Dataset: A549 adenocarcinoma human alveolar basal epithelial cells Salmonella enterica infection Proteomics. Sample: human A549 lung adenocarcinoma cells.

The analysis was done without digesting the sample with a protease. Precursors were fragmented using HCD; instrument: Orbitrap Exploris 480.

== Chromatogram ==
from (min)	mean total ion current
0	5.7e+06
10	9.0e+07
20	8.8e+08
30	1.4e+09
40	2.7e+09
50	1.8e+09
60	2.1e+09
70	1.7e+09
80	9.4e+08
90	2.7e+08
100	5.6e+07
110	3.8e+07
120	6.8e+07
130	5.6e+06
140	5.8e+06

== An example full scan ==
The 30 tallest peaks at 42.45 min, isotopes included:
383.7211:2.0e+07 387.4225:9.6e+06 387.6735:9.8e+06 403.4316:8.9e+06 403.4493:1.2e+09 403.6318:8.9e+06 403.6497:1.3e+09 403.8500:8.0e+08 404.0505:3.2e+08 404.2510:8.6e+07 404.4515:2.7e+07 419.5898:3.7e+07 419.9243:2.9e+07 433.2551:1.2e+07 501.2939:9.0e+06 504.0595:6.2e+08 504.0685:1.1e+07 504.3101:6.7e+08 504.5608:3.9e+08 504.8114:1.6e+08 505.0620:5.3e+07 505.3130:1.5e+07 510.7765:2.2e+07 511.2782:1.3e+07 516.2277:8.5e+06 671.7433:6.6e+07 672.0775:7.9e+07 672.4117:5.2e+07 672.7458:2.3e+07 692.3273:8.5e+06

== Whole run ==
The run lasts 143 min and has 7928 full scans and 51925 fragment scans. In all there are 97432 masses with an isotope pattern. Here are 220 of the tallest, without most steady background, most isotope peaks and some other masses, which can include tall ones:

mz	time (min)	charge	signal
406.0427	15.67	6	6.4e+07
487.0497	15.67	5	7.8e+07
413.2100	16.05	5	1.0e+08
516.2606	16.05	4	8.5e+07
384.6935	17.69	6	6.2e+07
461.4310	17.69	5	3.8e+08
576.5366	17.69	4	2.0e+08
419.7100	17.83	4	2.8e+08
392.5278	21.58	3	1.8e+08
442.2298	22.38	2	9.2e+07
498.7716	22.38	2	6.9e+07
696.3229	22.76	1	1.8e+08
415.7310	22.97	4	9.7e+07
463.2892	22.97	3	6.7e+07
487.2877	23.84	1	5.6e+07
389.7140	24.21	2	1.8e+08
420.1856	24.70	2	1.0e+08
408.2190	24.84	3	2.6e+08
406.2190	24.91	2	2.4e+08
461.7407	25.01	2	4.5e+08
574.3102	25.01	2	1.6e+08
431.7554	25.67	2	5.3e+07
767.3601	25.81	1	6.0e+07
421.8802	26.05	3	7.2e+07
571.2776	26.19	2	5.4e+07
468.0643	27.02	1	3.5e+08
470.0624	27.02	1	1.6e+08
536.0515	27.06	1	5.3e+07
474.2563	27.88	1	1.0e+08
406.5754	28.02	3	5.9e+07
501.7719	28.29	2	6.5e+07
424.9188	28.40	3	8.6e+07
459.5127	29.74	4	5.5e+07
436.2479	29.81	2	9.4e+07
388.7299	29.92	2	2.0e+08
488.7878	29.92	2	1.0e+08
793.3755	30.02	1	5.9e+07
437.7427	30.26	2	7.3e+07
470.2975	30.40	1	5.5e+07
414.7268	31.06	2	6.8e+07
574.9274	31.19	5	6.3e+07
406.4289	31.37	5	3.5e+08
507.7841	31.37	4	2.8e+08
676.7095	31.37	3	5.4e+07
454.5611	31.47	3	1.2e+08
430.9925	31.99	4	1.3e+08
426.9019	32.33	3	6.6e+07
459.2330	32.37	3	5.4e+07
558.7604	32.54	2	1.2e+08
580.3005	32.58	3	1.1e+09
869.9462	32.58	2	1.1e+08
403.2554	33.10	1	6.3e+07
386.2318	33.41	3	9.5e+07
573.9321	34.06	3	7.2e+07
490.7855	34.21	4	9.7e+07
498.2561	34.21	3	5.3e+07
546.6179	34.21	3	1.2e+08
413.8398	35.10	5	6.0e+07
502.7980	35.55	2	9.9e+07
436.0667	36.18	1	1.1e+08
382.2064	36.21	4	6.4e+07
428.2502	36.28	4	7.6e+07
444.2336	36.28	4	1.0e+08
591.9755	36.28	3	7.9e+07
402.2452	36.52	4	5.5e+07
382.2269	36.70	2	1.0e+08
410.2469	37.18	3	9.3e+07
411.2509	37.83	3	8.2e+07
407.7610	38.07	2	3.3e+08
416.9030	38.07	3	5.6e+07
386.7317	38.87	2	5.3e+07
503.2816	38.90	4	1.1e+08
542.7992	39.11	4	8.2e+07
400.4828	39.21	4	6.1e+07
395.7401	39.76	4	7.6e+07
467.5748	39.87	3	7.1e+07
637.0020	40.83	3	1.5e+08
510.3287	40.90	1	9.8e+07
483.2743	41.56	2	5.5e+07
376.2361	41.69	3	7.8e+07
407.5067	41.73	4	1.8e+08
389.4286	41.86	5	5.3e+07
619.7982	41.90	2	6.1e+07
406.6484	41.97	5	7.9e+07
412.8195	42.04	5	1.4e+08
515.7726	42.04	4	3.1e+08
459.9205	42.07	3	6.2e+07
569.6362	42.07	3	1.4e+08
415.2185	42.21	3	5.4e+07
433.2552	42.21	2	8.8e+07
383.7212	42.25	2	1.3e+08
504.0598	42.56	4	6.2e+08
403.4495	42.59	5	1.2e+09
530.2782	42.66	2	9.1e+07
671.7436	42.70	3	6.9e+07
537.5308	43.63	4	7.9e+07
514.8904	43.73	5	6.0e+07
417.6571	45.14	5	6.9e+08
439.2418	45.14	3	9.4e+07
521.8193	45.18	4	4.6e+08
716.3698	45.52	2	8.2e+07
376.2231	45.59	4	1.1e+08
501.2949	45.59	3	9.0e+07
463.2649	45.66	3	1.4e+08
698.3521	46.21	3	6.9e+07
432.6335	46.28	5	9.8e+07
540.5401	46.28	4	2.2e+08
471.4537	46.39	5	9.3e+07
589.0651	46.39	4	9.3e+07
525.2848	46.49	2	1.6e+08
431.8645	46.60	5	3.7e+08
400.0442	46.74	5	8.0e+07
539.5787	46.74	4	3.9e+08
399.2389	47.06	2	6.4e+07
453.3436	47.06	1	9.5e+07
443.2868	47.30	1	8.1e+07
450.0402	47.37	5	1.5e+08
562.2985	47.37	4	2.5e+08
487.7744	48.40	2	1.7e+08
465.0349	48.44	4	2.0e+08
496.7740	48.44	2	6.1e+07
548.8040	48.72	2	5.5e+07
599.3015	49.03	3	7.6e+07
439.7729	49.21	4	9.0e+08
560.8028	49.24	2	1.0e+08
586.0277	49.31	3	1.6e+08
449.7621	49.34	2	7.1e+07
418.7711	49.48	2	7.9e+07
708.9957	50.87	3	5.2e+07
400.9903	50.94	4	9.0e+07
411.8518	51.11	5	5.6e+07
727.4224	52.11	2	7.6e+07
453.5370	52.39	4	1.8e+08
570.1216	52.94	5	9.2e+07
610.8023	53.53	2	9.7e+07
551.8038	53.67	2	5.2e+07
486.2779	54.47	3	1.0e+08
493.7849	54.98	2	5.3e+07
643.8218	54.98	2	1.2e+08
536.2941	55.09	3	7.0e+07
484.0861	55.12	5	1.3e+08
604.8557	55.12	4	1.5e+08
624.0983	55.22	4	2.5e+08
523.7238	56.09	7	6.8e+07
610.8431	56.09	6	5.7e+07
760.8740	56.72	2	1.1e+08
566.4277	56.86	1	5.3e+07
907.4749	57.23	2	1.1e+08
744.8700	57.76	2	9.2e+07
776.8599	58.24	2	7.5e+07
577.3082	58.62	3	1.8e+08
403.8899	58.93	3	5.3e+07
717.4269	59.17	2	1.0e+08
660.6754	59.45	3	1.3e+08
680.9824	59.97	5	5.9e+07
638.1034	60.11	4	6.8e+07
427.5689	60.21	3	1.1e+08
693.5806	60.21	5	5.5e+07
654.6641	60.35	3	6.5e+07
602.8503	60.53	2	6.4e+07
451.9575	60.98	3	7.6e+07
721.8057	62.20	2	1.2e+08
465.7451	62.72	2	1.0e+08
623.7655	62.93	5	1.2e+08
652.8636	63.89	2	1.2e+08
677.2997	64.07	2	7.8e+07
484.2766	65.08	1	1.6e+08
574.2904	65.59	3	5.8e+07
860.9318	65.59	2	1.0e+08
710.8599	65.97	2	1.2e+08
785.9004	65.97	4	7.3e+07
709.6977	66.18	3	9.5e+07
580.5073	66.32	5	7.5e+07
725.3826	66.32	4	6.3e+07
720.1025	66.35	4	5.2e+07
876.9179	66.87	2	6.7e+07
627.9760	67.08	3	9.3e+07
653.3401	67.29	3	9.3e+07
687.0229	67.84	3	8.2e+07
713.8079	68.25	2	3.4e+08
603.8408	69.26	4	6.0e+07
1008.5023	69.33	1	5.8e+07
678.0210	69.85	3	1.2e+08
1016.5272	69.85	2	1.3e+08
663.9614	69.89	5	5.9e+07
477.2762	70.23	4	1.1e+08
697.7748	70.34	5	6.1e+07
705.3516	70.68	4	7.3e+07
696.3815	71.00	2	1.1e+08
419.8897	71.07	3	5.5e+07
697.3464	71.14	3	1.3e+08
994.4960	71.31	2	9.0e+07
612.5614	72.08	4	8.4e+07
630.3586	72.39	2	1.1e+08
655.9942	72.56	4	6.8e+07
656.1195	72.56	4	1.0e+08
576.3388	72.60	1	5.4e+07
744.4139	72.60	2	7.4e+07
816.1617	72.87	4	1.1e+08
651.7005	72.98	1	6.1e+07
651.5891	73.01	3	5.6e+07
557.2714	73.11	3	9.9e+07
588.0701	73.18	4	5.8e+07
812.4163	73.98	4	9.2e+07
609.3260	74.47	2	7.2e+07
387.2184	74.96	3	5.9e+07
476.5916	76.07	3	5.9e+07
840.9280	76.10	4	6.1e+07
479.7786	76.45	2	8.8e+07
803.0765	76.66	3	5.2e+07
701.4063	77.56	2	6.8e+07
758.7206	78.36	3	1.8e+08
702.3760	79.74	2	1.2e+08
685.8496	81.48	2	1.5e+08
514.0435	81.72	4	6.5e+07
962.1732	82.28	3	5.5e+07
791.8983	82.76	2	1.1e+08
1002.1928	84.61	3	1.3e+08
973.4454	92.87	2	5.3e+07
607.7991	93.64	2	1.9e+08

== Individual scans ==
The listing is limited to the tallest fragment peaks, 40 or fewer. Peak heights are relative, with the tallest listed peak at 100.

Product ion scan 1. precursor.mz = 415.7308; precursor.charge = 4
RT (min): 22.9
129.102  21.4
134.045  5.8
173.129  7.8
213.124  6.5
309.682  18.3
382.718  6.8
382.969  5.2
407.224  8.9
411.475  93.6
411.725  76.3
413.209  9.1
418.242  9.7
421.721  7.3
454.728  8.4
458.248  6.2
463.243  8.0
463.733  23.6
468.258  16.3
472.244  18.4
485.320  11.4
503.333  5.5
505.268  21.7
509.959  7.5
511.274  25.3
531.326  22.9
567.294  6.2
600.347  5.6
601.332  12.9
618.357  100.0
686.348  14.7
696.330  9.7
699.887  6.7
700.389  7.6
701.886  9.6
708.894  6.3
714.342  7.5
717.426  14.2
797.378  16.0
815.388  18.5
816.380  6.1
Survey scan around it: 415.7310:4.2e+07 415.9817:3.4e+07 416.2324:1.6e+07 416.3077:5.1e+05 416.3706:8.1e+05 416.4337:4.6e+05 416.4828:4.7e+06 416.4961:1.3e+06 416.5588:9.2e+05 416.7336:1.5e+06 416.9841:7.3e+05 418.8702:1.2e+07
Best hit: KEGIREETVSLRKD (very high)
Assigned peaks:
129.102  21.4 [?]
134.045  5.8 [y1]
173.129  7.8 [?]
213.124  6.5 [?]
309.682  18.3 [y5 2+]
382.718  6.8 [?]
382.969  5.2 [?]
407.224  8.9 [?]
411.475  93.6 [precursor-NH3 4+]
411.725  76.3 [precursor-NH3 4+ iso1]
413.209  9.1 [b7-NH3 2+]
418.242  9.7 [y3]
421.721  7.3 [b7 2+]
454.728  8.4 [?]
458.248  6.2 [?]
463.243  8.0 [b8-H2O 2+]
463.733  23.6 [b8-NH3 2+]
468.258  16.3 [y12 3+]
472.244  18.4 [b8 2+]
485.320  11.4 [internal SLRK]
503.333  5.5 [?]
505.268  21.7 [?]
509.959  7.5 [?]
511.274  25.3 [y13 3+]
531.326  22.9 [y4]
567.294  6.2 [?]
600.347  5.6 [y5-H2O]
601.332  12.9 [y5-NH3]
618.357  100.0 [y5]
686.348  14.7 [?]
696.330  9.7 [?]
699.887  6.7 [b12 2+]
700.389  7.6 [b12 2+ iso1]
701.886  9.6 [y12 2+]
708.894  6.3 [?]
714.342  7.5 [?]
717.426  14.2 [y6]
797.378  16.0 [?]
815.388  18.5 [?]
816.380  6.1 [?]

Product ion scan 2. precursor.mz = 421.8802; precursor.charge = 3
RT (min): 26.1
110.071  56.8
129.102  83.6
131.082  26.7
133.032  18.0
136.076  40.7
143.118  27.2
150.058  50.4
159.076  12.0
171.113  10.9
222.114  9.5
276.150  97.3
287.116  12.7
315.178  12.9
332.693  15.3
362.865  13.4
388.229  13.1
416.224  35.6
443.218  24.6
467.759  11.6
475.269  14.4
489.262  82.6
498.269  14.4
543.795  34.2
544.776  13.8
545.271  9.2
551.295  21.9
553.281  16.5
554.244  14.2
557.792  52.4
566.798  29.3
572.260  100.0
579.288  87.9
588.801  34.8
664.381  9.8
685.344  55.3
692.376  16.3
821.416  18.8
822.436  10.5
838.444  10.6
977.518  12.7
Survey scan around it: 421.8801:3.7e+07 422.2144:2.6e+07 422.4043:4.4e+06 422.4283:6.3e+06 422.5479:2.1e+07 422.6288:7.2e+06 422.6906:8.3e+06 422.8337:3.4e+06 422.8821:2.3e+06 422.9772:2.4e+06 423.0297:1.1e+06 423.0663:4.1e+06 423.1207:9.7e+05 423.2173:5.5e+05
Best hit: SARTYLERHM (very high)
Assigned peaks:
110.071  56.8 [imm H]
129.102  83.6 [?]
131.082  26.7 [a2]
133.032  18.0 [?]
136.076  40.7 [imm Y]
143.118  27.2 [?]
150.058  50.4 [y1]
159.076  12.0 [b2]
171.113  10.9 [?]
222.114  9.5 [y3 2+]
276.150  97.3 [?]
287.116  12.7 [y2]
315.178  12.9 [b3]
332.693  15.3 [?]
362.865  13.4 [?]
388.229  13.1 [a4]
416.224  35.6 [b4]
443.218  24.6 [y3]
467.759  11.6 [?]
475.269  14.4 [?]
489.262  82.6 [b8 2+]
498.269  14.4 [?]
543.795  34.2 [?]
544.776  13.8 [?]
545.271  9.2 [?]
551.295  21.9 [a5]
553.281  16.5 [y8 2+]
554.244  14.2 [y4-H2O]
557.792  52.4 [b9 2+]
566.798  29.3 [?]
572.260  100.0 [y4]
579.288  87.9 [b5]
588.801  34.8 [y9 2+]
664.381  9.8 [a6]
685.344  55.3 [y5]
692.376  16.3 [b6]
821.416  18.8 [b7]
822.436  10.5 [?]
838.444  10.6 [?]
977.518  12.7 [b8]

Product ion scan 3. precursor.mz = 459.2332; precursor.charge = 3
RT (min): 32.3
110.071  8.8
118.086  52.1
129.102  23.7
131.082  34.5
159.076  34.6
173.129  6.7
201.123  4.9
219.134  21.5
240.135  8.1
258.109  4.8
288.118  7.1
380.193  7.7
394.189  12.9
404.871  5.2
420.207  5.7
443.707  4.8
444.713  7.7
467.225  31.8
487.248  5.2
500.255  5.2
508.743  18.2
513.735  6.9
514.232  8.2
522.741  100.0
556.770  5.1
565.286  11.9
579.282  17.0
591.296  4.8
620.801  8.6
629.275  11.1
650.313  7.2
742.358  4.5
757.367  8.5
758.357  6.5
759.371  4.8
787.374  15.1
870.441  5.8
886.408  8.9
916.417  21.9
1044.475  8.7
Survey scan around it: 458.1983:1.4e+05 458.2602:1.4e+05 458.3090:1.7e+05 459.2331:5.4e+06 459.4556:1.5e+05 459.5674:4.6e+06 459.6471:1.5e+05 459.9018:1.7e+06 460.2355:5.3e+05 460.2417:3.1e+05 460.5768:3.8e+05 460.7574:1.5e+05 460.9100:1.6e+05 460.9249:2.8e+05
Best hit: SAEKAYHEQLTV (very high)
Assigned peaks:
110.071  8.8 [imm H]
118.086  52.1 [y1]
129.102  23.7 [?]
131.082  34.5 [a2]
159.076  34.6 [b2]
173.129  6.7 [?]
201.123  4.9 [y2-H2O]
219.134  21.5 [y2]
240.135  8.1 [?]
258.109  4.8 [internal EQ]
288.118  7.1 [b3]
380.193  7.7 [?]
394.189  12.9 [b7 2+]
404.871  5.2 [?]
420.207  5.7 [?]
443.707  4.8 [?]
444.713  7.7 [?]
467.225  31.8 [?]
487.248  5.2 [b5]
500.255  5.2 [?]
508.743  18.2 [?]
513.735  6.9 [b9-H2O 2+]
514.232  8.2 [b9-NH3 2+]
522.741  100.0 [b9 2+]
556.770  5.1 [?]
565.286  11.9 [?]
579.282  17.0 [b10 2+]
591.296  4.8 [?]
620.801  8.6 [b11-H2O 2+]
629.275  11.1 [?]
650.313  7.2 [b6]
742.358  4.5 [?]
757.367  8.5 [?]
758.357  6.5 [?]
759.371  4.8 [?]
787.374  15.1 [b7]
870.441  5.8 [?]
886.408  8.9 [?]
916.417  21.9 [b8]
1044.475  8.7 [b9]

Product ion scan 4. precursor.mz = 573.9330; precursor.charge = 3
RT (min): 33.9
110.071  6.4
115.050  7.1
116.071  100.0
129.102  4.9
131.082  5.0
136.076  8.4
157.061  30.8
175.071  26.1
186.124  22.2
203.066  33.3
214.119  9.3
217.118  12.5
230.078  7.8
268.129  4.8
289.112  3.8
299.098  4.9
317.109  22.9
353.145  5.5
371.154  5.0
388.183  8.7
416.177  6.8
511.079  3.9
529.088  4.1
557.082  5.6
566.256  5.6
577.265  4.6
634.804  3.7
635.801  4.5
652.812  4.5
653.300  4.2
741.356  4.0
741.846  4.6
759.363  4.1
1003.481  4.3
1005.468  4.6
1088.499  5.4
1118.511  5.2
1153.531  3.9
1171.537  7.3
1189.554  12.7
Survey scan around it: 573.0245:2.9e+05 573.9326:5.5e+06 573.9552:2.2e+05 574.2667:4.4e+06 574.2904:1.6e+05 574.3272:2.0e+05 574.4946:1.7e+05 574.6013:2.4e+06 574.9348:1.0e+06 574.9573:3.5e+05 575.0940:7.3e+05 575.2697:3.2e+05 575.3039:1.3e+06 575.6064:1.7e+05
Best hit: SDNVADLHEKYSGSTP (high)
Assigned peaks:
110.071  6.4 [imm H]
115.050  7.1 [?]
116.071  100.0 [y1]
129.102  4.9 [?]
131.082  5.0 [?]
136.076  8.4 [imm Y]
157.061  30.8 [?]
175.071  26.1 [a2]
186.124  22.2 [internal NV-CO]
203.066  33.3 [b2]
214.119  9.3 [internal NV]
217.118  12.5 [y2]
230.078  7.8 [internal DN]
268.129  4.8 [?]
289.112  3.8 [a3]
299.098  4.9 [b3-H2O]
317.109  22.9 [b3]
353.145  5.5 [?]
371.154  5.0 [?]
388.183  8.7 [a4]
416.177  6.8 [b4]
511.079  3.9 [?]
529.088  4.1 [?]
557.082  5.6 [?]
566.256  5.6 [?]
577.265  4.6 [?]
634.804  3.7 [?]
635.801  4.5 [?]
652.812  4.5 [y12 2+]
653.300  4.2 [?]
741.356  4.0 [?]
741.846  4.6 [?]
759.363  4.1 [y14 2+]
1003.481  4.3 [?]
1005.468  4.6 [y9]
1088.499  5.4 [?]
1118.511  5.2 [?]
1153.531  3.9 [?]
1171.537  7.3 [?]
1189.554  12.7 [?]

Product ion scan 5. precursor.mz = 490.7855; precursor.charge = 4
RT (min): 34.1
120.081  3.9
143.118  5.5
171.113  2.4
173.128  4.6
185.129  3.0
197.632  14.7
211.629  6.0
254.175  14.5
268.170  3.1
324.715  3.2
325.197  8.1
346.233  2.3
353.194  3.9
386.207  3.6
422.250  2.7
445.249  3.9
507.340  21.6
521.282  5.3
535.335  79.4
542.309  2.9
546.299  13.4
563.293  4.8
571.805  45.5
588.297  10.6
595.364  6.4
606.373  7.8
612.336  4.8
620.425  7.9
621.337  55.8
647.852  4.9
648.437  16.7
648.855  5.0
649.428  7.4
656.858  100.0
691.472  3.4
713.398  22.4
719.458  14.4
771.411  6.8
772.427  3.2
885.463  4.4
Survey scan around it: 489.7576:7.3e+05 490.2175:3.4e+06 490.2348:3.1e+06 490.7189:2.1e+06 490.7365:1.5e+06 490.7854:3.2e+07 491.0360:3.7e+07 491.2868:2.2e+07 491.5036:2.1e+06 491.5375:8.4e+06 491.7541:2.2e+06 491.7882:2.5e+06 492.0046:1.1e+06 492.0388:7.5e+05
Best hit: PRAPIIAVTRNPQTARQA (very high)
Assigned peaks:
120.081  3.9 [?]
143.118  5.5 [internal AV-CO]
171.113  2.4 [internal AV]
173.128  4.6 [?]
185.129  3.0 [internal IA]
197.632  14.7 [?]
211.629  6.0 [b4 2+]
254.175  14.5 [?]
268.170  3.1 [b5 2+]
324.715  3.2 [b6 2+]
325.197  8.1 [b3]
346.233  2.3 [?]
353.194  3.9 [?]
386.207  3.6 [y7 2+]
422.250  2.7 [b4]
445.249  3.9 [y4]
507.340  21.6 [a5]
521.282  5.3 [y9 2+]
535.335  79.4 [b5]
542.309  2.9 [?]
546.299  13.4 [y5]
563.293  4.8 [y10-NH3 2+]
571.805  45.5 [y10 2+]
588.297  10.6 [?]
595.364  6.4 [b11 2+]
606.373  7.8 [?]
612.336  4.8 [y11-H2O 2+]
620.425  7.9 [?]
621.337  55.8 [y11 2+]
647.852  4.9 [y12-H2O 2+]
648.437  16.7 [?]
648.855  5.0 [?]
649.428  7.4 [?]
656.858  100.0 [y12 2+]
691.472  3.4 [?]
713.398  22.4 [y13 2+]
719.458  14.4 [b7]
771.411  6.8 [y7]
772.427  3.2 [?]
885.463  4.4 [y8]

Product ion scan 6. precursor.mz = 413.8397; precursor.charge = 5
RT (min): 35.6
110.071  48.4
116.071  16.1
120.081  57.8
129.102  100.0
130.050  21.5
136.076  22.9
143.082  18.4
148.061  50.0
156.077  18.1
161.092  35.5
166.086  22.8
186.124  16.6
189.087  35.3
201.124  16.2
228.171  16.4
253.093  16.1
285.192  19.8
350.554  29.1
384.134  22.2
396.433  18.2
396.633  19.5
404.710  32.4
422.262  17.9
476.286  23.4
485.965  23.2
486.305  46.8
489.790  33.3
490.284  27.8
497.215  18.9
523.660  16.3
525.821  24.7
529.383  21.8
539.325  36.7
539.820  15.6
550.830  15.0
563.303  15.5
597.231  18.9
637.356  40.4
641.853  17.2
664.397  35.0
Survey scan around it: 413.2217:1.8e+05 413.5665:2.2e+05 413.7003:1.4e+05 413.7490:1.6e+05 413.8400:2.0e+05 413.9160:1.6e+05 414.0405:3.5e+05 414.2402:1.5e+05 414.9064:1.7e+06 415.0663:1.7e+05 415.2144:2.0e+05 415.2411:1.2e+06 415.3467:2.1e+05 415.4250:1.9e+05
Best hit: HDMILKNIEKIKRPRSS (very high)
Assigned peaks:
110.071  48.4 [imm H]
116.071  16.1 [?]
120.081  57.8 [?]
129.102  100.0 [?]
130.050  21.5 [?]
136.076  22.9 [?]
143.082  18.4 [?]
148.061  50.0 [?]
156.077  18.1 [?]
161.092  35.5 [?]
166.086  22.8 [?]
186.124  16.6 [?]
189.087  35.3 [?]
201.124  16.2 [?]
228.171  16.4 [?]
253.093  16.1 [b2]
285.192  19.8 [?]
350.554  29.1 [?]
384.134  22.2 [b3]
396.433  18.2 [?]
396.633  19.5 [?]
404.710  32.4 [?]
422.262  17.9 [y7 2+]
476.286  23.4 [?]
485.965  23.2 [y12 3+]
486.305  46.8 [y8 2+]
489.790  33.3 [?]
490.284  27.8 [?]
497.215  18.9 [b4]
523.660  16.3 [y13 3+]
525.821  24.7 [?]
529.383  21.8 [?]
539.325  36.7 [?]
539.820  15.6 [?]
550.830  15.0 [y9 2+]
563.303  15.5 [?]
597.231  18.9 [?]
637.356  40.4 [?]
641.853  17.2 [?]
664.397  35.0 [y11 2+]

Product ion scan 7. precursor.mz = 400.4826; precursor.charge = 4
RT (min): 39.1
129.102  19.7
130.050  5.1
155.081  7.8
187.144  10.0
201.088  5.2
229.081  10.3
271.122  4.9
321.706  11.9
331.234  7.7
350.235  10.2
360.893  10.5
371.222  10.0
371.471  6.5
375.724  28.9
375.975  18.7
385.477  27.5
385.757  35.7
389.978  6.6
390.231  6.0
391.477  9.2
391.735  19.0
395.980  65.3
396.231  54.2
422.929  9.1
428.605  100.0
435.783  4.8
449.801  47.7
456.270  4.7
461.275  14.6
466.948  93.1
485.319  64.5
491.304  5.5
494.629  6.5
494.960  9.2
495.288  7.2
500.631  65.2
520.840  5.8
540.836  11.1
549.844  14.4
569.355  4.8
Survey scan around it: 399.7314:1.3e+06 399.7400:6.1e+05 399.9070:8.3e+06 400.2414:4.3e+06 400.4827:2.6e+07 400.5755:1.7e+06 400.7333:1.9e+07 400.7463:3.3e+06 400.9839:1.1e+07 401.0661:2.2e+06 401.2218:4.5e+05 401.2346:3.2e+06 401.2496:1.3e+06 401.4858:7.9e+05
Best hit: [Acetyl]-GTDSRAAKALLARAR (very high)
Assigned peaks:
129.102  19.7 [?]
130.050  5.1 [?]
155.081  7.8 [?]
187.144  10.0 [?]
201.088  5.2 [b2]
229.081  10.3 [?]
271.122  4.9 [b5-H2O 2+]
321.706  11.9 [y12 4+]
331.234  7.7 [?]
350.235  10.2 [y6 2+]
360.893  10.5 [?]
371.222  10.0 [?]
371.471  6.5 [?]
375.724  28.9 [y14 4+]
375.975  18.7 [y14 4+ iso1]
385.477  27.5 [?]
385.757  35.7 [y7 2+]
389.978  6.6 [?]
390.231  6.0 [?]
391.477  9.2 [?]
391.735  19.0 [?]
395.980  65.3 [precursor-H2O 4+]
396.231  54.2 [precursor-NH3 4+]
422.929  9.1 [?]
428.605  100.0 [y12 3+]
435.783  4.8 [?]
449.801  47.7 [y8 2+]
456.270  4.7 [y4-NH3]
461.275  14.6 [?]
466.948  93.1 [y13 3+]
485.319  64.5 [y9 2+]
491.304  5.5 [?]
494.629  6.5 [?]
494.960  9.2 [?]
495.288  7.2 [?]
500.631  65.2 [y14 3+]
520.840  5.8 [y10 2+]
540.836  11.1 [?]
549.844  14.4 [?]
569.355  4.8 [y5-NH3]

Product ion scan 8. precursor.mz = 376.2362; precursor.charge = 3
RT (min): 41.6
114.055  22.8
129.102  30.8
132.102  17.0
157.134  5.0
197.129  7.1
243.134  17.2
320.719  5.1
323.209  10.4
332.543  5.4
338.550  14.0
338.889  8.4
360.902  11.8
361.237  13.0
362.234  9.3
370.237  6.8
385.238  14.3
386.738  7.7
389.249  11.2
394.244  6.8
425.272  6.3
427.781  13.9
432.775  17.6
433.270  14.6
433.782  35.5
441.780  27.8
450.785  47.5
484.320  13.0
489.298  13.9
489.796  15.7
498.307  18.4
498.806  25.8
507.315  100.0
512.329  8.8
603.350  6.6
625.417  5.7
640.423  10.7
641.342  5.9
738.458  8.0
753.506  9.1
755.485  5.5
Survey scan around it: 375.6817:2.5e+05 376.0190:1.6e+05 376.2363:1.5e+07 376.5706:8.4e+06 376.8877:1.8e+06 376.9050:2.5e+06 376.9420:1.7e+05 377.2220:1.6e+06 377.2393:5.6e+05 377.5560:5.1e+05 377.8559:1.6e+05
Best hit: [Acetyl]-ALKRINKEL (very high)
Assigned peaks:
114.055  22.8 [b1]
129.102  30.8 [?]
132.102  17.0 [y1]
157.134  5.0 [?]
197.129  7.1 [?]
243.134  17.2 [y2-H2O]
320.719  5.1 [?]
323.209  10.4 [?]
332.543  5.4 [?]
338.550  14.0 [?]
338.889  8.4 [?]
360.902  11.8 [?]
361.237  13.0 [?]
362.234  9.3 [?]
370.237  6.8 [precursor-H2O 3+]
385.238  14.3 [?]
386.738  7.7 [y6 2+]
389.249  11.2 [?]
394.244  6.8 [?]
425.272  6.3 [b7-NH3 2+]
427.781  13.9 [?]
432.775  17.6 [?]
433.270  14.6 [?]
433.782  35.5 [b7 2+]
441.780  27.8 [y7-H2O 2+]
450.785  47.5 [y7 2+]
484.320  13.0 [?]
489.298  13.9 [b8-H2O 2+]
489.796  15.7 [b8-NH3 2+]
498.307  18.4 [b8 2+]
498.806  25.8 [?]
507.315  100.0 [?]
512.329  8.8 [internal KRIN]
603.350  6.6 [?]
625.417  5.7 [?]
640.423  10.7 [?]
641.342  5.9 [?]
738.458  8.0 [b6]
753.506  9.1 [?]
755.485  5.5 [?]

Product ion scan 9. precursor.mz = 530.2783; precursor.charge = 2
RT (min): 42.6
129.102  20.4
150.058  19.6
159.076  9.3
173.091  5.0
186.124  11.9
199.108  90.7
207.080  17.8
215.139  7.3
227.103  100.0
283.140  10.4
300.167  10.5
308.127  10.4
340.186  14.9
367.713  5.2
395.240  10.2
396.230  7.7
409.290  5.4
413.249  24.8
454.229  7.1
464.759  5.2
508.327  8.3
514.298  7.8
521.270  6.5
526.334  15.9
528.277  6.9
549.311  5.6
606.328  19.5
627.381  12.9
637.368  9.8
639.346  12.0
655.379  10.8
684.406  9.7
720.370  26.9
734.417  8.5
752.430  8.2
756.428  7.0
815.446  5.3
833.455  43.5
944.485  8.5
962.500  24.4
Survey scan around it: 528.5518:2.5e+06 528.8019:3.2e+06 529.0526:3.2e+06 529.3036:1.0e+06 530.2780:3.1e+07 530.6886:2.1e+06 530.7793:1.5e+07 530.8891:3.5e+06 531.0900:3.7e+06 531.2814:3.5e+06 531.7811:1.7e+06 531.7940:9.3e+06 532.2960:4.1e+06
Best hit: PELNGKLTGM (very high)
Assigned peaks:
129.102  20.4 [?]
150.058  19.6 [y1]
159.076  9.3 [internal TG]
173.091  5.0 [?]
186.124  11.9 [internal GK]
199.108  90.7 [a2]
207.080  17.8 [y2]
215.139  7.3 [internal LT]
227.103  100.0 [b2]
283.140  10.4 [?]
300.167  10.5 [internal NGK]
308.127  10.4 [y3]
340.186  14.9 [b3]
367.713  5.2 [b7-H2O 2+]
395.240  10.2 [?]
396.230  7.7 [?]
409.290  5.4 [?]
413.249  24.8 [internal LNGK]
454.229  7.1 [b4]
464.759  5.2 [?]
508.327  8.3 [?]
514.298  7.8 [?]
521.270  6.5 [precursor-H2O 2+]
526.334  15.9 [?]
528.277  6.9 [?]
549.311  5.6 [y5]
606.328  19.5 [y6]
627.381  12.9 [?]
637.368  9.8 [?]
639.346  12.0 [b6]
655.379  10.8 [?]
684.406  9.7 [?]
720.370  26.9 [y7]
734.417  8.5 [b7-H2O]
752.430  8.2 [b7]
756.428  7.0 [?]
815.446  5.3 [y8-H2O]
833.455  43.5 [y8]
944.485  8.5 [y9-H2O]
962.500  24.4 [y9]

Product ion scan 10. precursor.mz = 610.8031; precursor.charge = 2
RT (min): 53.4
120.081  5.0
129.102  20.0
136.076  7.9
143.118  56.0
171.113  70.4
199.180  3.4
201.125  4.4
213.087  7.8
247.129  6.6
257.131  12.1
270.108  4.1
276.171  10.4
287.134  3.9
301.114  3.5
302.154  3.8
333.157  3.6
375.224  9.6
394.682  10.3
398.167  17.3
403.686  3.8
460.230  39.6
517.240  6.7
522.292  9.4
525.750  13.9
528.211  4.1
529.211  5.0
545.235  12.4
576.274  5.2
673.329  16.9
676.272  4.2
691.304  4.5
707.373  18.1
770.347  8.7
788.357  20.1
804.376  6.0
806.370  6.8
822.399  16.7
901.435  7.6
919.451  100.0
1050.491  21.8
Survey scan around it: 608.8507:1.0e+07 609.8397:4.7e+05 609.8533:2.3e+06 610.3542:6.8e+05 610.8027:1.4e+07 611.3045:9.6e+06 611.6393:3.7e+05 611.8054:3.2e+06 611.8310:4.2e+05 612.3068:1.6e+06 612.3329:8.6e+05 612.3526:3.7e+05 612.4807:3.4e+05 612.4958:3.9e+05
Best hit: AVMPDGQFKDI (very high)
Assigned peaks:
120.081  5.0 [imm F]
129.102  20.0 [?]
136.076  7.9 [?]
143.118  56.0 [a2]
171.113  70.4 [b2]
199.180  3.4 [?]
201.125  4.4 [?]
213.087  7.8 [internal PD]
247.129  6.6 [y2]
257.131  12.1 [?]
270.108  4.1 [internal PDG]
276.171  10.4 [internal FK]
287.134  3.9 [?]
301.114  3.5 [internal DGQ]
302.154  3.8 [b3]
333.157  3.6 [internal GQF]
375.224  9.6 [y3]
394.682  10.3 [?]
398.167  17.3 [internal PDGQ]
403.686  3.8 [?]
460.230  39.6 [y8 2+]
517.240  6.7 [y9-NH3 2+]
522.292  9.4 [y4]
525.750  13.9 [y9 2+]
528.211  4.1 [?]
529.211  5.0 [?]
545.235  12.4 [internal PDGQF]
576.274  5.2 [?]
673.329  16.9 [internal PDGQFK]
676.272  4.2 [?]
691.304  4.5 [?]
707.373  18.1 [y6]
770.347  8.7 [?]
788.357  20.1 [?]
804.376  6.0 [?]
806.370  6.8 [?]
822.399  16.7 [y7]
901.435  7.6 [y8-H2O]
919.451  100.0 [y8]
1050.491  21.8 [y9]

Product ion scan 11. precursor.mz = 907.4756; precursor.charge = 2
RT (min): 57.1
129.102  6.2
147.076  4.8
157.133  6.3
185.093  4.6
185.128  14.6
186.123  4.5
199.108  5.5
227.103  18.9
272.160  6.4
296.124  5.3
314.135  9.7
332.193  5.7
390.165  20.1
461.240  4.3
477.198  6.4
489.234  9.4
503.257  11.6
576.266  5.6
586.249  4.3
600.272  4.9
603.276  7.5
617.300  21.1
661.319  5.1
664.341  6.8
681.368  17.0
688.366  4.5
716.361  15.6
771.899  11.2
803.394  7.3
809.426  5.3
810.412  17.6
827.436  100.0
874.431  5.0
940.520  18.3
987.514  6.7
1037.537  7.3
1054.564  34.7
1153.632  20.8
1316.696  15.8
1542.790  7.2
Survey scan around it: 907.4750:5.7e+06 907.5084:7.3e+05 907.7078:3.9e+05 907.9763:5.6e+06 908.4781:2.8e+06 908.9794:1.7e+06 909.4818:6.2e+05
Best hit: LASPEYVNLPINGNGKQ (very high)
Assigned peaks:
129.102  6.2 [?]
147.076  4.8 [y1]
157.133  6.3 [a2]
185.093  4.6 [internal SP]
185.128  14.6 [b2]
186.123  4.5 [internal GK]
199.108  5.5 [internal PE-CO]
227.103  18.9 [internal PE]
272.160  6.4 [b3]
296.124  5.3 [internal SPE-H2O]
314.135  9.7 [internal SPE]
332.193  5.7 [y3]
390.165  20.1 [internal PEY]
461.240  4.3 [?]
477.198  6.4 [internal SPEY]
489.234  9.4 [internal PEYV]
503.257  11.6 [y5]
576.266  5.6 [?]
586.249  4.3 [?]
600.272  4.9 [y6-NH3]
603.276  7.5 [internal PEYVN]
617.300  21.1 [y6]
661.319  5.1 [b6]
664.341  6.8 [?]
681.368  17.0 [?]
688.366  4.5 [?]
716.361  15.6 [internal PEYVNL]
771.899  11.2 [y14 2+]
803.394  7.3 [?]
809.426  5.3 [?]
810.412  17.6 [y8-NH3]
827.436  100.0 [y8]
874.431  5.0 [b8]
940.520  18.3 [y9]
987.514  6.7 [b9]
1037.537  7.3 [y10-NH3]
1054.564  34.7 [y10]
1153.632  20.8 [y11]
1316.696  15.8 [y12]
1542.790  7.2 [y14]

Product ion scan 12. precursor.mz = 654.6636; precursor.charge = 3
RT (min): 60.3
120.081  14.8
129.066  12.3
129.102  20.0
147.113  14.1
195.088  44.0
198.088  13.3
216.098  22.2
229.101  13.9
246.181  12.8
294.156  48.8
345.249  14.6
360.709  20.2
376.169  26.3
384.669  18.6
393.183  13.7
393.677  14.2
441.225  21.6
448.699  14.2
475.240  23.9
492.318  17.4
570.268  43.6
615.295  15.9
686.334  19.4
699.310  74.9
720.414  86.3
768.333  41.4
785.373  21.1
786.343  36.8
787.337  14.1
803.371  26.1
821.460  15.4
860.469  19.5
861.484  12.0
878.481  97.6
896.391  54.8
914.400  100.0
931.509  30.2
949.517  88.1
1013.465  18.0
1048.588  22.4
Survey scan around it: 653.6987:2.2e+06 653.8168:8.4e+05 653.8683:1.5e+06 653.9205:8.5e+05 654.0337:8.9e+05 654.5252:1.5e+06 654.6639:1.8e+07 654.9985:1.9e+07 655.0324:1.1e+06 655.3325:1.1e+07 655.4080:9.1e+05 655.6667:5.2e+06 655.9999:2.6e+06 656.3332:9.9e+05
Best hit: GHVFEESQVAGTPMFVVK (very high)
Assigned peaks:
120.081  14.8 [imm F]
129.066  12.3 [internal AG]
129.102  20.0 [y1-H2O]
147.113  14.1 [y1]
195.088  44.0 [b2]
198.088  13.3 [internal SQ-H2O]
216.098  22.2 [internal SQ]
229.101  13.9 [internal PM]
246.181  12.8 [y2]
294.156  48.8 [b3]
345.249  14.6 [y3]
360.709  20.2 [y6 2+]
376.169  26.3 [internal PMF]
384.669  18.6 [b7-H2O 2+]
393.183  13.7 [?]
393.677  14.2 [b7 2+]
441.225  21.6 [b4]
448.699  14.2 [b8-H2O 2+]
475.240  23.9 [internal PMFV]
492.318  17.4 [y4]
570.268  43.6 [b5]
615.295  15.9 [?]
686.334  19.4 [?]
699.310  74.9 [b6]
720.414  86.3 [y6]
768.333  41.4 [b7-H2O]
785.373  21.1 [?]
786.343  36.8 [b7]
787.337  14.1 [?]
803.371  26.1 [?]
821.460  15.4 [y7]
860.469  19.5 [y8-H2O]
861.484  12.0 [?]
878.481  97.6 [y8]
896.391  54.8 [b8-H2O]
914.400  100.0 [b8]
931.509  30.2 [y9-H2O]
949.517  88.1 [y9]
1013.465  18.0 [b9]
1048.588  22.4 [y10]

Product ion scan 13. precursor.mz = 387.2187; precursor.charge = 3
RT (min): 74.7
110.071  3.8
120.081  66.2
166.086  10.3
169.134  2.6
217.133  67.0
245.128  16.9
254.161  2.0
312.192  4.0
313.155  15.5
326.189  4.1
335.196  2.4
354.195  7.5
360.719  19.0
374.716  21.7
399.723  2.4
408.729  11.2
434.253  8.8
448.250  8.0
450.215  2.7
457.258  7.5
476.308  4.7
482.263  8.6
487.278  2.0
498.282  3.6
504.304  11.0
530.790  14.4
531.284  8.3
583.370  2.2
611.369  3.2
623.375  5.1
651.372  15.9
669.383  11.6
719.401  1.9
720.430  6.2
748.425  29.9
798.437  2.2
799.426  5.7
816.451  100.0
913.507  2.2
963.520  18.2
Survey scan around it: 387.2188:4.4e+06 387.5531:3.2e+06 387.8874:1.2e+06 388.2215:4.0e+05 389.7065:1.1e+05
Best hit: VPFPRLHFF (very high)
Assigned peaks:
110.071  3.8 [imm H]
120.081  66.2 [imm F]
166.086  10.3 [y1]
169.134  2.6 [a2]
217.133  67.0 [internal PF-CO]
245.128  16.9 [internal PF]
254.161  2.0 [internal PR]
312.192  4.0 [?]
313.155  15.5 [y2]
326.189  4.1 [b3-H2O]
335.196  2.4 [?]
354.195  7.5 [y8 3+]
360.719  19.0 [?]
374.716  21.7 [?]
399.723  2.4 [?]
408.729  11.2 [y6 2+]
434.253  8.8 [?]
448.250  8.0 [?]
450.215  2.7 [y3]
457.258  7.5 [?]
476.308  4.7 [?]
482.263  8.6 [y7 2+]
487.278  2.0 [?]
498.282  3.6 [internal PFPR]
504.304  11.0 [internal PRLH]
530.790  14.4 [y8 2+]
531.284  8.3 [?]
583.370  2.2 [?]
611.369  3.2 [internal PFPRL]
623.375  5.1 [?]
651.372  15.9 [internal PRLHF]
669.383  11.6 [?]
719.401  1.9 [y5]
720.430  6.2 [?]
748.425  29.9 [internal PFPRLH]
798.437  2.2 [?]
799.426  5.7 [y6-NH3]
816.451  100.0 [y6]
913.507  2.2 [?]
963.520  18.2 [y7]

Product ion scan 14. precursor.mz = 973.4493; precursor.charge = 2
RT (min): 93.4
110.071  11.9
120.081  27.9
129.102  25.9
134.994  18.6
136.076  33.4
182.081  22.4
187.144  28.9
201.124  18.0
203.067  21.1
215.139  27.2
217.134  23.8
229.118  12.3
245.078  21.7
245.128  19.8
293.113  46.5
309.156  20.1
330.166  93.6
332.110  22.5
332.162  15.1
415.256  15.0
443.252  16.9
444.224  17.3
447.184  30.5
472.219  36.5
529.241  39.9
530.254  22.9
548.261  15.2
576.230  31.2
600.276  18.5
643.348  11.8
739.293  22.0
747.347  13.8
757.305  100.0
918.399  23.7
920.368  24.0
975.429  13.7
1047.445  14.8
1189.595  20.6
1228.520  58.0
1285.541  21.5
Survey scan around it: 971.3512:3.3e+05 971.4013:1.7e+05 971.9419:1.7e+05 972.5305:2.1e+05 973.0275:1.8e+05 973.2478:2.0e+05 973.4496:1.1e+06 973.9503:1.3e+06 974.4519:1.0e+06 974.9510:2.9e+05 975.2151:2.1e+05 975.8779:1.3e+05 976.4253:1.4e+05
Best hit: TLDIFAGPPNYPFSDEY (very high)
Assigned peaks:
110.071  11.9 [?]
120.081  27.9 [imm F]
129.102  25.9 [?]
134.994  18.6 [?]
136.076  33.4 [imm Y]
182.081  22.4 [y1]
187.144  28.9 [a2]
201.124  18.0 [internal LD-CO]
203.067  21.1 [internal SD]
215.139  27.2 [b2]
217.134  23.8 [internal PF-CO]
229.118  12.3 [internal LD]
245.078  21.7 [internal DE]
245.128  19.8 [internal PF]
293.113  46.5 [y2-H2O]
309.156  20.1 [internal PPN]
330.166  93.6 [b3]
332.110  22.5 [internal SDE]
332.162  15.1 [internal PFS]
415.256  15.0 [a4]
443.252  16.9 [b4]
444.224  17.3 [?]
447.184  30.5 [?]
472.219  36.5 [internal PPNY]
529.241  39.9 [?]
530.254  22.9 [?]
548.261  15.2 [?]
576.230  31.2 [internal PFSDE]
600.276  18.5 [?]
643.348  11.8 [b6-H2O]
739.293  22.0 [y6-H2O]
747.347  13.8 [?]
757.305  100.0 [y6]
918.399  23.7 [?]
920.368  24.0 [y7]
975.429  13.7 [?]
1047.445  14.8 [?]
1189.595  20.6 [b11]
1228.520  58.0 [y10]
1285.541  21.5 [y11]

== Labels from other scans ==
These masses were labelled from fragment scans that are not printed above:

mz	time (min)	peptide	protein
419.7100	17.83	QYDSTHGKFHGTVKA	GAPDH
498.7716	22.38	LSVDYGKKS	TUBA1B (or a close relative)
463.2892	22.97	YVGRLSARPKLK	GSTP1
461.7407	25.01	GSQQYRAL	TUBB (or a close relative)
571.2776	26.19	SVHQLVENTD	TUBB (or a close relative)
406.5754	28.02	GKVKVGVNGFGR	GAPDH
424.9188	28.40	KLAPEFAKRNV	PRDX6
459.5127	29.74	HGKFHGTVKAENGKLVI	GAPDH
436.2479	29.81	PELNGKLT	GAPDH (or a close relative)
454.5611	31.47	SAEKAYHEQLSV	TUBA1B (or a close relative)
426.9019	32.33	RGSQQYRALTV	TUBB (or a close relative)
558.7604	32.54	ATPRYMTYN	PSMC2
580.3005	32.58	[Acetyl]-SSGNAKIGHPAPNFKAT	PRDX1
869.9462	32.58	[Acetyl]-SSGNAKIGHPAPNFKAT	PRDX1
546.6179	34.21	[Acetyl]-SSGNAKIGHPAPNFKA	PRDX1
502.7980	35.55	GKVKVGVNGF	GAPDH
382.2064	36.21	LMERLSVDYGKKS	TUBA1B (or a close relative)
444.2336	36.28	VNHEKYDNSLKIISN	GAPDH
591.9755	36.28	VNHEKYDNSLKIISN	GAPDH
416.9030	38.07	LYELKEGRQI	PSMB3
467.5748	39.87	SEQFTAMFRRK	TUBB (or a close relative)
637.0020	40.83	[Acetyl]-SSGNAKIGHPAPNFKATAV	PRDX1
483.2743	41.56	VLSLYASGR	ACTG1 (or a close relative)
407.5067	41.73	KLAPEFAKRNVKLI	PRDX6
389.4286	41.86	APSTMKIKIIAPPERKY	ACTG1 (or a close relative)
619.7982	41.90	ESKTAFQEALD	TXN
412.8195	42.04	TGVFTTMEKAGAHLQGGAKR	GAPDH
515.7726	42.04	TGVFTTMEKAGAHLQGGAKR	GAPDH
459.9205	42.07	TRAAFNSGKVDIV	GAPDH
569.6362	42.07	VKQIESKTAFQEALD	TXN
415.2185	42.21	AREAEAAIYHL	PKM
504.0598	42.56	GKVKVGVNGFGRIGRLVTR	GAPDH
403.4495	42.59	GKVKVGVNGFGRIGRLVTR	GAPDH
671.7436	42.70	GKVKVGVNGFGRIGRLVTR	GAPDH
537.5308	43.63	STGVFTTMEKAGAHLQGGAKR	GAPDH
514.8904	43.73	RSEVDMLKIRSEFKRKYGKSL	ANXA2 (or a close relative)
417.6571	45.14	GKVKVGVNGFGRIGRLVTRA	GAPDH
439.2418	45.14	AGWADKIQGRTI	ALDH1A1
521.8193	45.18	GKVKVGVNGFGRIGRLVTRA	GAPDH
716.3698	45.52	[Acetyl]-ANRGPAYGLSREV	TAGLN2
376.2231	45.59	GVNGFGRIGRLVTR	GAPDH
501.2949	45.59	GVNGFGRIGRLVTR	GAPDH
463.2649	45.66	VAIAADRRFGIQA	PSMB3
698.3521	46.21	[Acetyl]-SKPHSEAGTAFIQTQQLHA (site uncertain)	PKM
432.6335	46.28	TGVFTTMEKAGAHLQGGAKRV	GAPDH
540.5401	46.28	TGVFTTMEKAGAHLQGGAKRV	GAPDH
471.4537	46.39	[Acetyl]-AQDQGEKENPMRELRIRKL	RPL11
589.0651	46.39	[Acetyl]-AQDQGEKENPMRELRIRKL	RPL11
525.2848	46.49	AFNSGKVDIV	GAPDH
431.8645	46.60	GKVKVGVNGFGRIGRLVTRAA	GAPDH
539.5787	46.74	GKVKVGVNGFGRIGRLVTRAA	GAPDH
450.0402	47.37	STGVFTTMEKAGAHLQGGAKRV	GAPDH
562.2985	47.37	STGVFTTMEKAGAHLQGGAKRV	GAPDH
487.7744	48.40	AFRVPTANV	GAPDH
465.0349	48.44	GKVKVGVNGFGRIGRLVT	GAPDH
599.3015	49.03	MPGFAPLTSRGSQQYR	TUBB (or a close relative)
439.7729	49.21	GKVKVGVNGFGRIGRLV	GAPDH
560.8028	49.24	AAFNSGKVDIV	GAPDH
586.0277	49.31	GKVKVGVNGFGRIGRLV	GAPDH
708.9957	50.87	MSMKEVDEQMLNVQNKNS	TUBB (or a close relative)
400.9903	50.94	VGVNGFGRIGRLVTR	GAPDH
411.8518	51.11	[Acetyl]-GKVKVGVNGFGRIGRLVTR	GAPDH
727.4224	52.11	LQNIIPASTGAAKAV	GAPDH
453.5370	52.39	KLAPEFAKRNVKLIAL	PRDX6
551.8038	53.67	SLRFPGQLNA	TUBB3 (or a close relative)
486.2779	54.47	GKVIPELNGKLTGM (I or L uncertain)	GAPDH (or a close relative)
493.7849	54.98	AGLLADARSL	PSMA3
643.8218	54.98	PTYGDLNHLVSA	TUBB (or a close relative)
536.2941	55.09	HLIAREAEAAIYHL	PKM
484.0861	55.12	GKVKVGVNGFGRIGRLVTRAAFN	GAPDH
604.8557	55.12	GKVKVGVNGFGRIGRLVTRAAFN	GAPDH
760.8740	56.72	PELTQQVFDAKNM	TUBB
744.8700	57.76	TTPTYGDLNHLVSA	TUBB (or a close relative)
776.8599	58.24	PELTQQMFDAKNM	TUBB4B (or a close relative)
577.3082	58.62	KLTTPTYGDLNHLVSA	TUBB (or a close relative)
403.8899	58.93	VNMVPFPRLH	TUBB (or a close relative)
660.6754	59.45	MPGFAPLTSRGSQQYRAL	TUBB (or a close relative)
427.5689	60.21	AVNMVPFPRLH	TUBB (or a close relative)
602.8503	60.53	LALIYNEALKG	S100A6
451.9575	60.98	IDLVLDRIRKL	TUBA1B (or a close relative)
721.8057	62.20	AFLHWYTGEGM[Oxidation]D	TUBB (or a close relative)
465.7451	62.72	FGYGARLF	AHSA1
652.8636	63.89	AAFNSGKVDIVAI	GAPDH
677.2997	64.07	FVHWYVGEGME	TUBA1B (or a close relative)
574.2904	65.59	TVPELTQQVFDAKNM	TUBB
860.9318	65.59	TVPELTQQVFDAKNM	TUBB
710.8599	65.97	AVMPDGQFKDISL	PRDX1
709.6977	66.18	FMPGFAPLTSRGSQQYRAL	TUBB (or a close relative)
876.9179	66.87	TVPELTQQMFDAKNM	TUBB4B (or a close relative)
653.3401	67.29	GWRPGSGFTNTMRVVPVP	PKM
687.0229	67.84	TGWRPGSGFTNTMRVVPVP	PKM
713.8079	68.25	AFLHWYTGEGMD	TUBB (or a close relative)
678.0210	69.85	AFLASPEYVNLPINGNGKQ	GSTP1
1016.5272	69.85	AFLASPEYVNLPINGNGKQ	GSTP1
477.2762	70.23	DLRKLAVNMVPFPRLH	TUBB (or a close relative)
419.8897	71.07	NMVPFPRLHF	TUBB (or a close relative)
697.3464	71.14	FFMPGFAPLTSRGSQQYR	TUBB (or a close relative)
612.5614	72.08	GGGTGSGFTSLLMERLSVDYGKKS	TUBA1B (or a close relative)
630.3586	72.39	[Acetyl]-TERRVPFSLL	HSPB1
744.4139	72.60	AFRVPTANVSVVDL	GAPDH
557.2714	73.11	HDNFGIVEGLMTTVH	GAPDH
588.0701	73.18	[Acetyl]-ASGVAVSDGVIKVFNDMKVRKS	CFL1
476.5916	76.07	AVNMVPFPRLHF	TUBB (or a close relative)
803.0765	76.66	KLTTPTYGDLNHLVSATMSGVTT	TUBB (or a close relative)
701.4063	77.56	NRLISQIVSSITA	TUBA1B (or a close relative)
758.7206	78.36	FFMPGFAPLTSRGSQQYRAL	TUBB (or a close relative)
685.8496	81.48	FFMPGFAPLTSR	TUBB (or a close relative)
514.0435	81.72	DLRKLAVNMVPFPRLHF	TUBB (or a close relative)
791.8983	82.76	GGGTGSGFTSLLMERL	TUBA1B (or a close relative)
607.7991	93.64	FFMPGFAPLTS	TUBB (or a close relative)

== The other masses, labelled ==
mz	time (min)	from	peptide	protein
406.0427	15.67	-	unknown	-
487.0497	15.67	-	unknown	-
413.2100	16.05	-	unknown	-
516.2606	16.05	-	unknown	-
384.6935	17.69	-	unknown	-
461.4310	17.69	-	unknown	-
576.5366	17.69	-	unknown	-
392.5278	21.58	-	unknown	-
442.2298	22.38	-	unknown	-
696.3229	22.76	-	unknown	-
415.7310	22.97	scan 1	KEGIREETVSLRKD	PSMB1
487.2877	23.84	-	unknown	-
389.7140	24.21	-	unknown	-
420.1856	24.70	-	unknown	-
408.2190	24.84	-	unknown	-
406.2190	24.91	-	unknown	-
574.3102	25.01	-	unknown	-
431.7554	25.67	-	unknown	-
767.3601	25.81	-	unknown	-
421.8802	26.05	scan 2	SARTYLERHM	PSMA1
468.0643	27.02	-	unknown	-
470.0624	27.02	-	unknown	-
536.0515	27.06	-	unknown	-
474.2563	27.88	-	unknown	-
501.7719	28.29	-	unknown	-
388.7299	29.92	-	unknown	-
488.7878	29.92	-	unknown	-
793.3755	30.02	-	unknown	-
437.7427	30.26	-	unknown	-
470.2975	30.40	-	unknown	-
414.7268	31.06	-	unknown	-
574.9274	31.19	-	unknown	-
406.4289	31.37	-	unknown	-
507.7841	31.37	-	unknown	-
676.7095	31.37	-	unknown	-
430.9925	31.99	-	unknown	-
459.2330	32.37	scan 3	SAEKAYHEQLTV	TUBA1C
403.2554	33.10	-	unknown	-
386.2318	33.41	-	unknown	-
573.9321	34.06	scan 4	SDNVADLHEKYSGSTP	PSMB5
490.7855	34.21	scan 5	PRAPIIAVTRNPQTARQA	PKM
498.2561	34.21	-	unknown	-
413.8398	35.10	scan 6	HDMILKNIEKIKRPRSS	PSME3
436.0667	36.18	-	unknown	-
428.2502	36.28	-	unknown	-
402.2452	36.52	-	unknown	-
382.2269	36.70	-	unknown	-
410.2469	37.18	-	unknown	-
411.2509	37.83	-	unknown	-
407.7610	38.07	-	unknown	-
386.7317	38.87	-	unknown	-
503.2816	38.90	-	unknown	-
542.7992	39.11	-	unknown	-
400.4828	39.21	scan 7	[Acetyl]-GTDSRAAKALLARAR	GCLM
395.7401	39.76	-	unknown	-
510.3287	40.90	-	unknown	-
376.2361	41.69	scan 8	[Acetyl]-ALKRINKEL	UBE2D3
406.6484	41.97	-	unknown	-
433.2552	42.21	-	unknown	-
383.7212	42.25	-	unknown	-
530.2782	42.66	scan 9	PELNGKLTGM	GAPDH (or a close relative)
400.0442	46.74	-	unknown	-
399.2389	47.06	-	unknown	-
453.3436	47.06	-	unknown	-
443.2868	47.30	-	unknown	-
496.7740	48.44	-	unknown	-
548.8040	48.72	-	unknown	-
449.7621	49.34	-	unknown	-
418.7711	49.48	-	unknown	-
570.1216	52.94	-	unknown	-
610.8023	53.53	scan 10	AVMPDGQFKDI	PRDX1
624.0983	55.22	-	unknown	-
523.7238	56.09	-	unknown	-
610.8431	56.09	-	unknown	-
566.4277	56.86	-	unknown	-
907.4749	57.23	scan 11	LASPEYVNLPINGNGKQ	GSTP1
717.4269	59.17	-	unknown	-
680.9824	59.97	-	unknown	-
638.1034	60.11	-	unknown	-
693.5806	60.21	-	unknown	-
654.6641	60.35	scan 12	GHVFEESQVAGTPMFVVK	EEF2
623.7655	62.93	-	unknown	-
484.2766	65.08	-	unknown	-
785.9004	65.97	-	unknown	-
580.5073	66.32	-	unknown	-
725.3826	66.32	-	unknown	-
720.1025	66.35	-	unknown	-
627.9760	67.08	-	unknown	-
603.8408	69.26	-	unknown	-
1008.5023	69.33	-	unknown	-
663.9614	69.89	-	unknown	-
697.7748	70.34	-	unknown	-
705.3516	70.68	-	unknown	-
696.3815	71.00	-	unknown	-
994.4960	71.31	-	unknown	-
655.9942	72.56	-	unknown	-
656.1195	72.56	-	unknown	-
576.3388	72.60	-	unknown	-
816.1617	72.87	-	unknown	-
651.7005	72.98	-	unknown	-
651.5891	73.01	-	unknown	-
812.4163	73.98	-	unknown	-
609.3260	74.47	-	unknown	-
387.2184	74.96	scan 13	VPFPRLHFF	TUBB (or a close relative)
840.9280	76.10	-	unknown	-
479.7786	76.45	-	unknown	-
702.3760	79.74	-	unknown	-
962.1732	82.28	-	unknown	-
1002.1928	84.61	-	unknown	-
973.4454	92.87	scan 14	TLDIFAGPPNYPFSDEY	AKR1C1 (or a close relative)

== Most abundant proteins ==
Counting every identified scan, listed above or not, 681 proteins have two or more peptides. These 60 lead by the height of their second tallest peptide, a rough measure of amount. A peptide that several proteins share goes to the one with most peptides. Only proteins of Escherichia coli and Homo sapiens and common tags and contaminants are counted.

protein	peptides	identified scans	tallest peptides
Glyceraldehyde-3-phosphate dehydrogenase (GAPDH, P04406)	652	1428	1.2e+09 9.0e+08 6.9e+08
Tubulin beta chain (TUBB, P07437)	359	598	4.5e+08 3.4e+08 1.9e+08
Peroxiredoxin-6 (PRDX6, P30041)	60	82	1.8e+08 1.8e+08 8.6e+07
Peroxiredoxin-1 (PRDX1, Q06830)	115	176	1.1e+09 1.5e+08 1.2e+08
Glutathione S-transferase P (GSTP1, P09211)	85	99	1.5e+08 1.3e+08 1.1e+08
Tubulin alpha-1B chain (TUBA1B, P68363)	360	501	1.2e+08 1.1e+08 8.4e+07
Pyruvate kinase PKM (PKM, P14618)	300	416	9.7e+07 9.3e+07 8.2e+07
Tubulin beta-4B chain (TUBB4B, P68371)	29	50	7.5e+07 6.7e+07 2.1e+07
Thioredoxin (TXN, P10599)	55	80	1.4e+08 6.1e+07 2.9e+07
Proteasome subunit beta type-3 (PSMB3, P49720)	78	105	1.4e+08 5.6e+07 2.5e+07
Actin, cytoplasmic 2 (ACTG1, P63261)	141	188	5.5e+07 5.3e+07 4.8e+07
Aldo-keto reductase family 1 member C1 (AKR1C1, Q04828)	152	209	5.3e+07 5.1e+07 4.0e+07
26S proteasome regulatory subunit 7 (PSMC2, P35998)	48	60	1.2e+08 5.0e+07 3.0e+07
Transgelin-2 (TAGLN2, P37802)	41	56	8.2e+07 4.3e+07 3.7e+07
Elongation factor 2 (EEF2, P13639)	115	164	6.5e+07 4.1e+07 2.4e+07
Heat shock protein beta-1 (HSPB1, P04792)	55	77	1.1e+08 4.1e+07 2.0e+07
Proteasome subunit beta type-5 (PSMB5, P28074)	44	56	7.2e+07 4.1e+07 2.6e+07
Eukaryotic translation initiation factor 5A-1 (EIF5A, P63241)	35	140	1.1e+08 3.7e+07 2.4e+07
Large ribosomal subunit protein uL5 (RPL11, P62913)	37	55	9.3e+07 3.4e+07 1.5e+07
Glutamate--cysteine ligase regulatory subunit (GCLM, P48507)	24	34	6.1e+07 3.3e+07 2.5e+07
Proteasome subunit alpha type-1 (PSMA1, P25786)	100	136	7.2e+07 3.2e+07 2.6e+07
Annexin A2 (ANXA2, P07355)	41	55	6.0e+07 3.2e+07 1.7e+07
Destrin (DSTN, P60981)	60	86	4.0e+07 3.0e+07 2.4e+07
Annexin A1 (ANXA1, P04083)	78	119	3.1e+07 2.9e+07 1.7e+07
Proteasome activator complex subunit 3 (PSME3, P61289)	57	76	6.0e+07 2.9e+07 2.2e+07
Inosine triphosphate pyrophosphatase (ITPA, Q9BY32)	19	23	5.0e+07 2.9e+07 2.1e+07
Sepiapterin reductase (SPR, P35270)	38	47	3.7e+07 2.8e+07 1.3e+07
Glyoxylate reductase/hydroxypyruvate reductase (GRHPR, Q9UBQ7)	76	94	4.8e+07 2.6e+07 1.8e+07
Glucose-6-phosphate 1-dehydrogenase (G6PD, P11413)	75	106	1.1e+08 2.5e+07 1.0e+07
Tubulin beta-3 chain (TUBB3, Q13509)	58	76	5.2e+07 2.5e+07 2.2e+07
26S proteasome non-ATPase regulatory subunit 14 (PSMD14, O00487)	58	76	4.8e+07 2.3e+07 2.1e+07
Annexin A4 (ANXA4, P09525)	38	58	5.1e+07 2.3e+07 2.1e+07
T-complex protein 1 subunit gamma (CCT3, P49368)	36	55	1.0e+08 2.3e+07 1.9e+07
Proteasome subunit beta type-1 (PSMB1, P20618)	53	65	9.7e+07 2.2e+07 1.9e+07
Eukaryotic initiation factor 4A-I (EIF4A1, P60842)	77	105	2.9e+07 2.1e+07 1.7e+07
Cofilin-1 (CFL1, P23528)	40	64	5.8e+07 2.1e+07 1.8e+07
Proteasome subunit alpha type-3 (PSMA3, P25788)	32	48	5.3e+07 2.1e+07 9.9e+06
Chloride intracellular channel protein 1 (CLIC1, O00299)	60	72	4.2e+07 2.0e+07 1.7e+07
Heat shock protein HSP 90-beta (HSP90AB1, P08238)	92	122	2.6e+07 1.9e+07 1.6e+07
Proteasome subunit alpha type-2 (PSMA2, P25787)	84	113	2.3e+07 1.9e+07 1.7e+07
UDP-glucose 6-dehydrogenase (UGDH, O60701)	55	68	2.1e+07 1.8e+07 7.6e+06
Protein S100-A6 (S100A6, P06703)	19	27	6.4e+07 1.8e+07 6.9e+06
T-complex protein 1 subunit zeta (CCT6A, P40227)	51	57	1.8e+07 1.7e+07 1.4e+07
Proliferating cell nuclear antigen (PCNA, P12004)	46	55	1.7e+07 1.7e+07 1.3e+07
Ubiquitin-conjugating enzyme E2 N (UBE2N, P61088)	43	55	2.5e+07 1.7e+07 1.4e+07
ATP-citrate synthase (ACLY, P53396)	55	71	1.8e+07 1.6e+07 1.4e+07
Proteasome subunit alpha type-6 (PSMA6, P60900)	38	49	1.6e+07 1.6e+07 1.3e+07
26S proteasome non-ATPase regulatory subunit 7 (PSMD7, P51665)	25	27	3.8e+07 1.6e+07 1.3e+07
Transketolase (TKT, P29401)	56	74	1.8e+07 1.5e+07 1.3e+07
Albumin (ALB, P02769, Bos taurus), a common contaminant	58	73	1.6e+07 1.5e+07 1.4e+07
15-hydroxyprostaglandin dehydrogenase [NAD(+)] (HPGD, P15428)	10	15	1.6e+07 1.5e+07 4.3e+06
Small ribosomal subunit protein RACK1 (RACK1, P63244)	49	60	1.5e+07 1.4e+07 1.0e+07
Serine/threonine-protein phosphatase 2A 65 kDa regulatory subunit A alpha isoform (PPP2R1A, P30153)	61	77	2.5e+07 1.3e+07 1.0e+07
Large ribosomal subunit protein uL10 (RPLP0, P05388)	48	62	2.0e+07 1.3e+07 1.3e+07
Proteasome subunit beta type-2 (PSMB2, P49721)	44	57	1.4e+07 1.3e+07 1.2e+07
26S proteasome regulatory subunit 10B (PSMC6, P62333)	40	50	1.9e+07 1.3e+07 9.0e+06
Casein kinase II subunit beta (CSNK2B, P67870)	23	30	1.4e+07 1.3e+07 5.1e+06
Bifunctional purine biosynthesis protein ATIC (ATIC, P31939)	25	29	1.4e+07 1.3e+07 1.0e+07
26S proteasome regulatory subunit 8 (PSMC5, P62195)	23	29	2.5e+07 1.3e+07 1.1e+07
Cysteine-rich protein 1 (CRIP1, P50238)	11	19	2.3e+07 1.3e+07 1.1e+07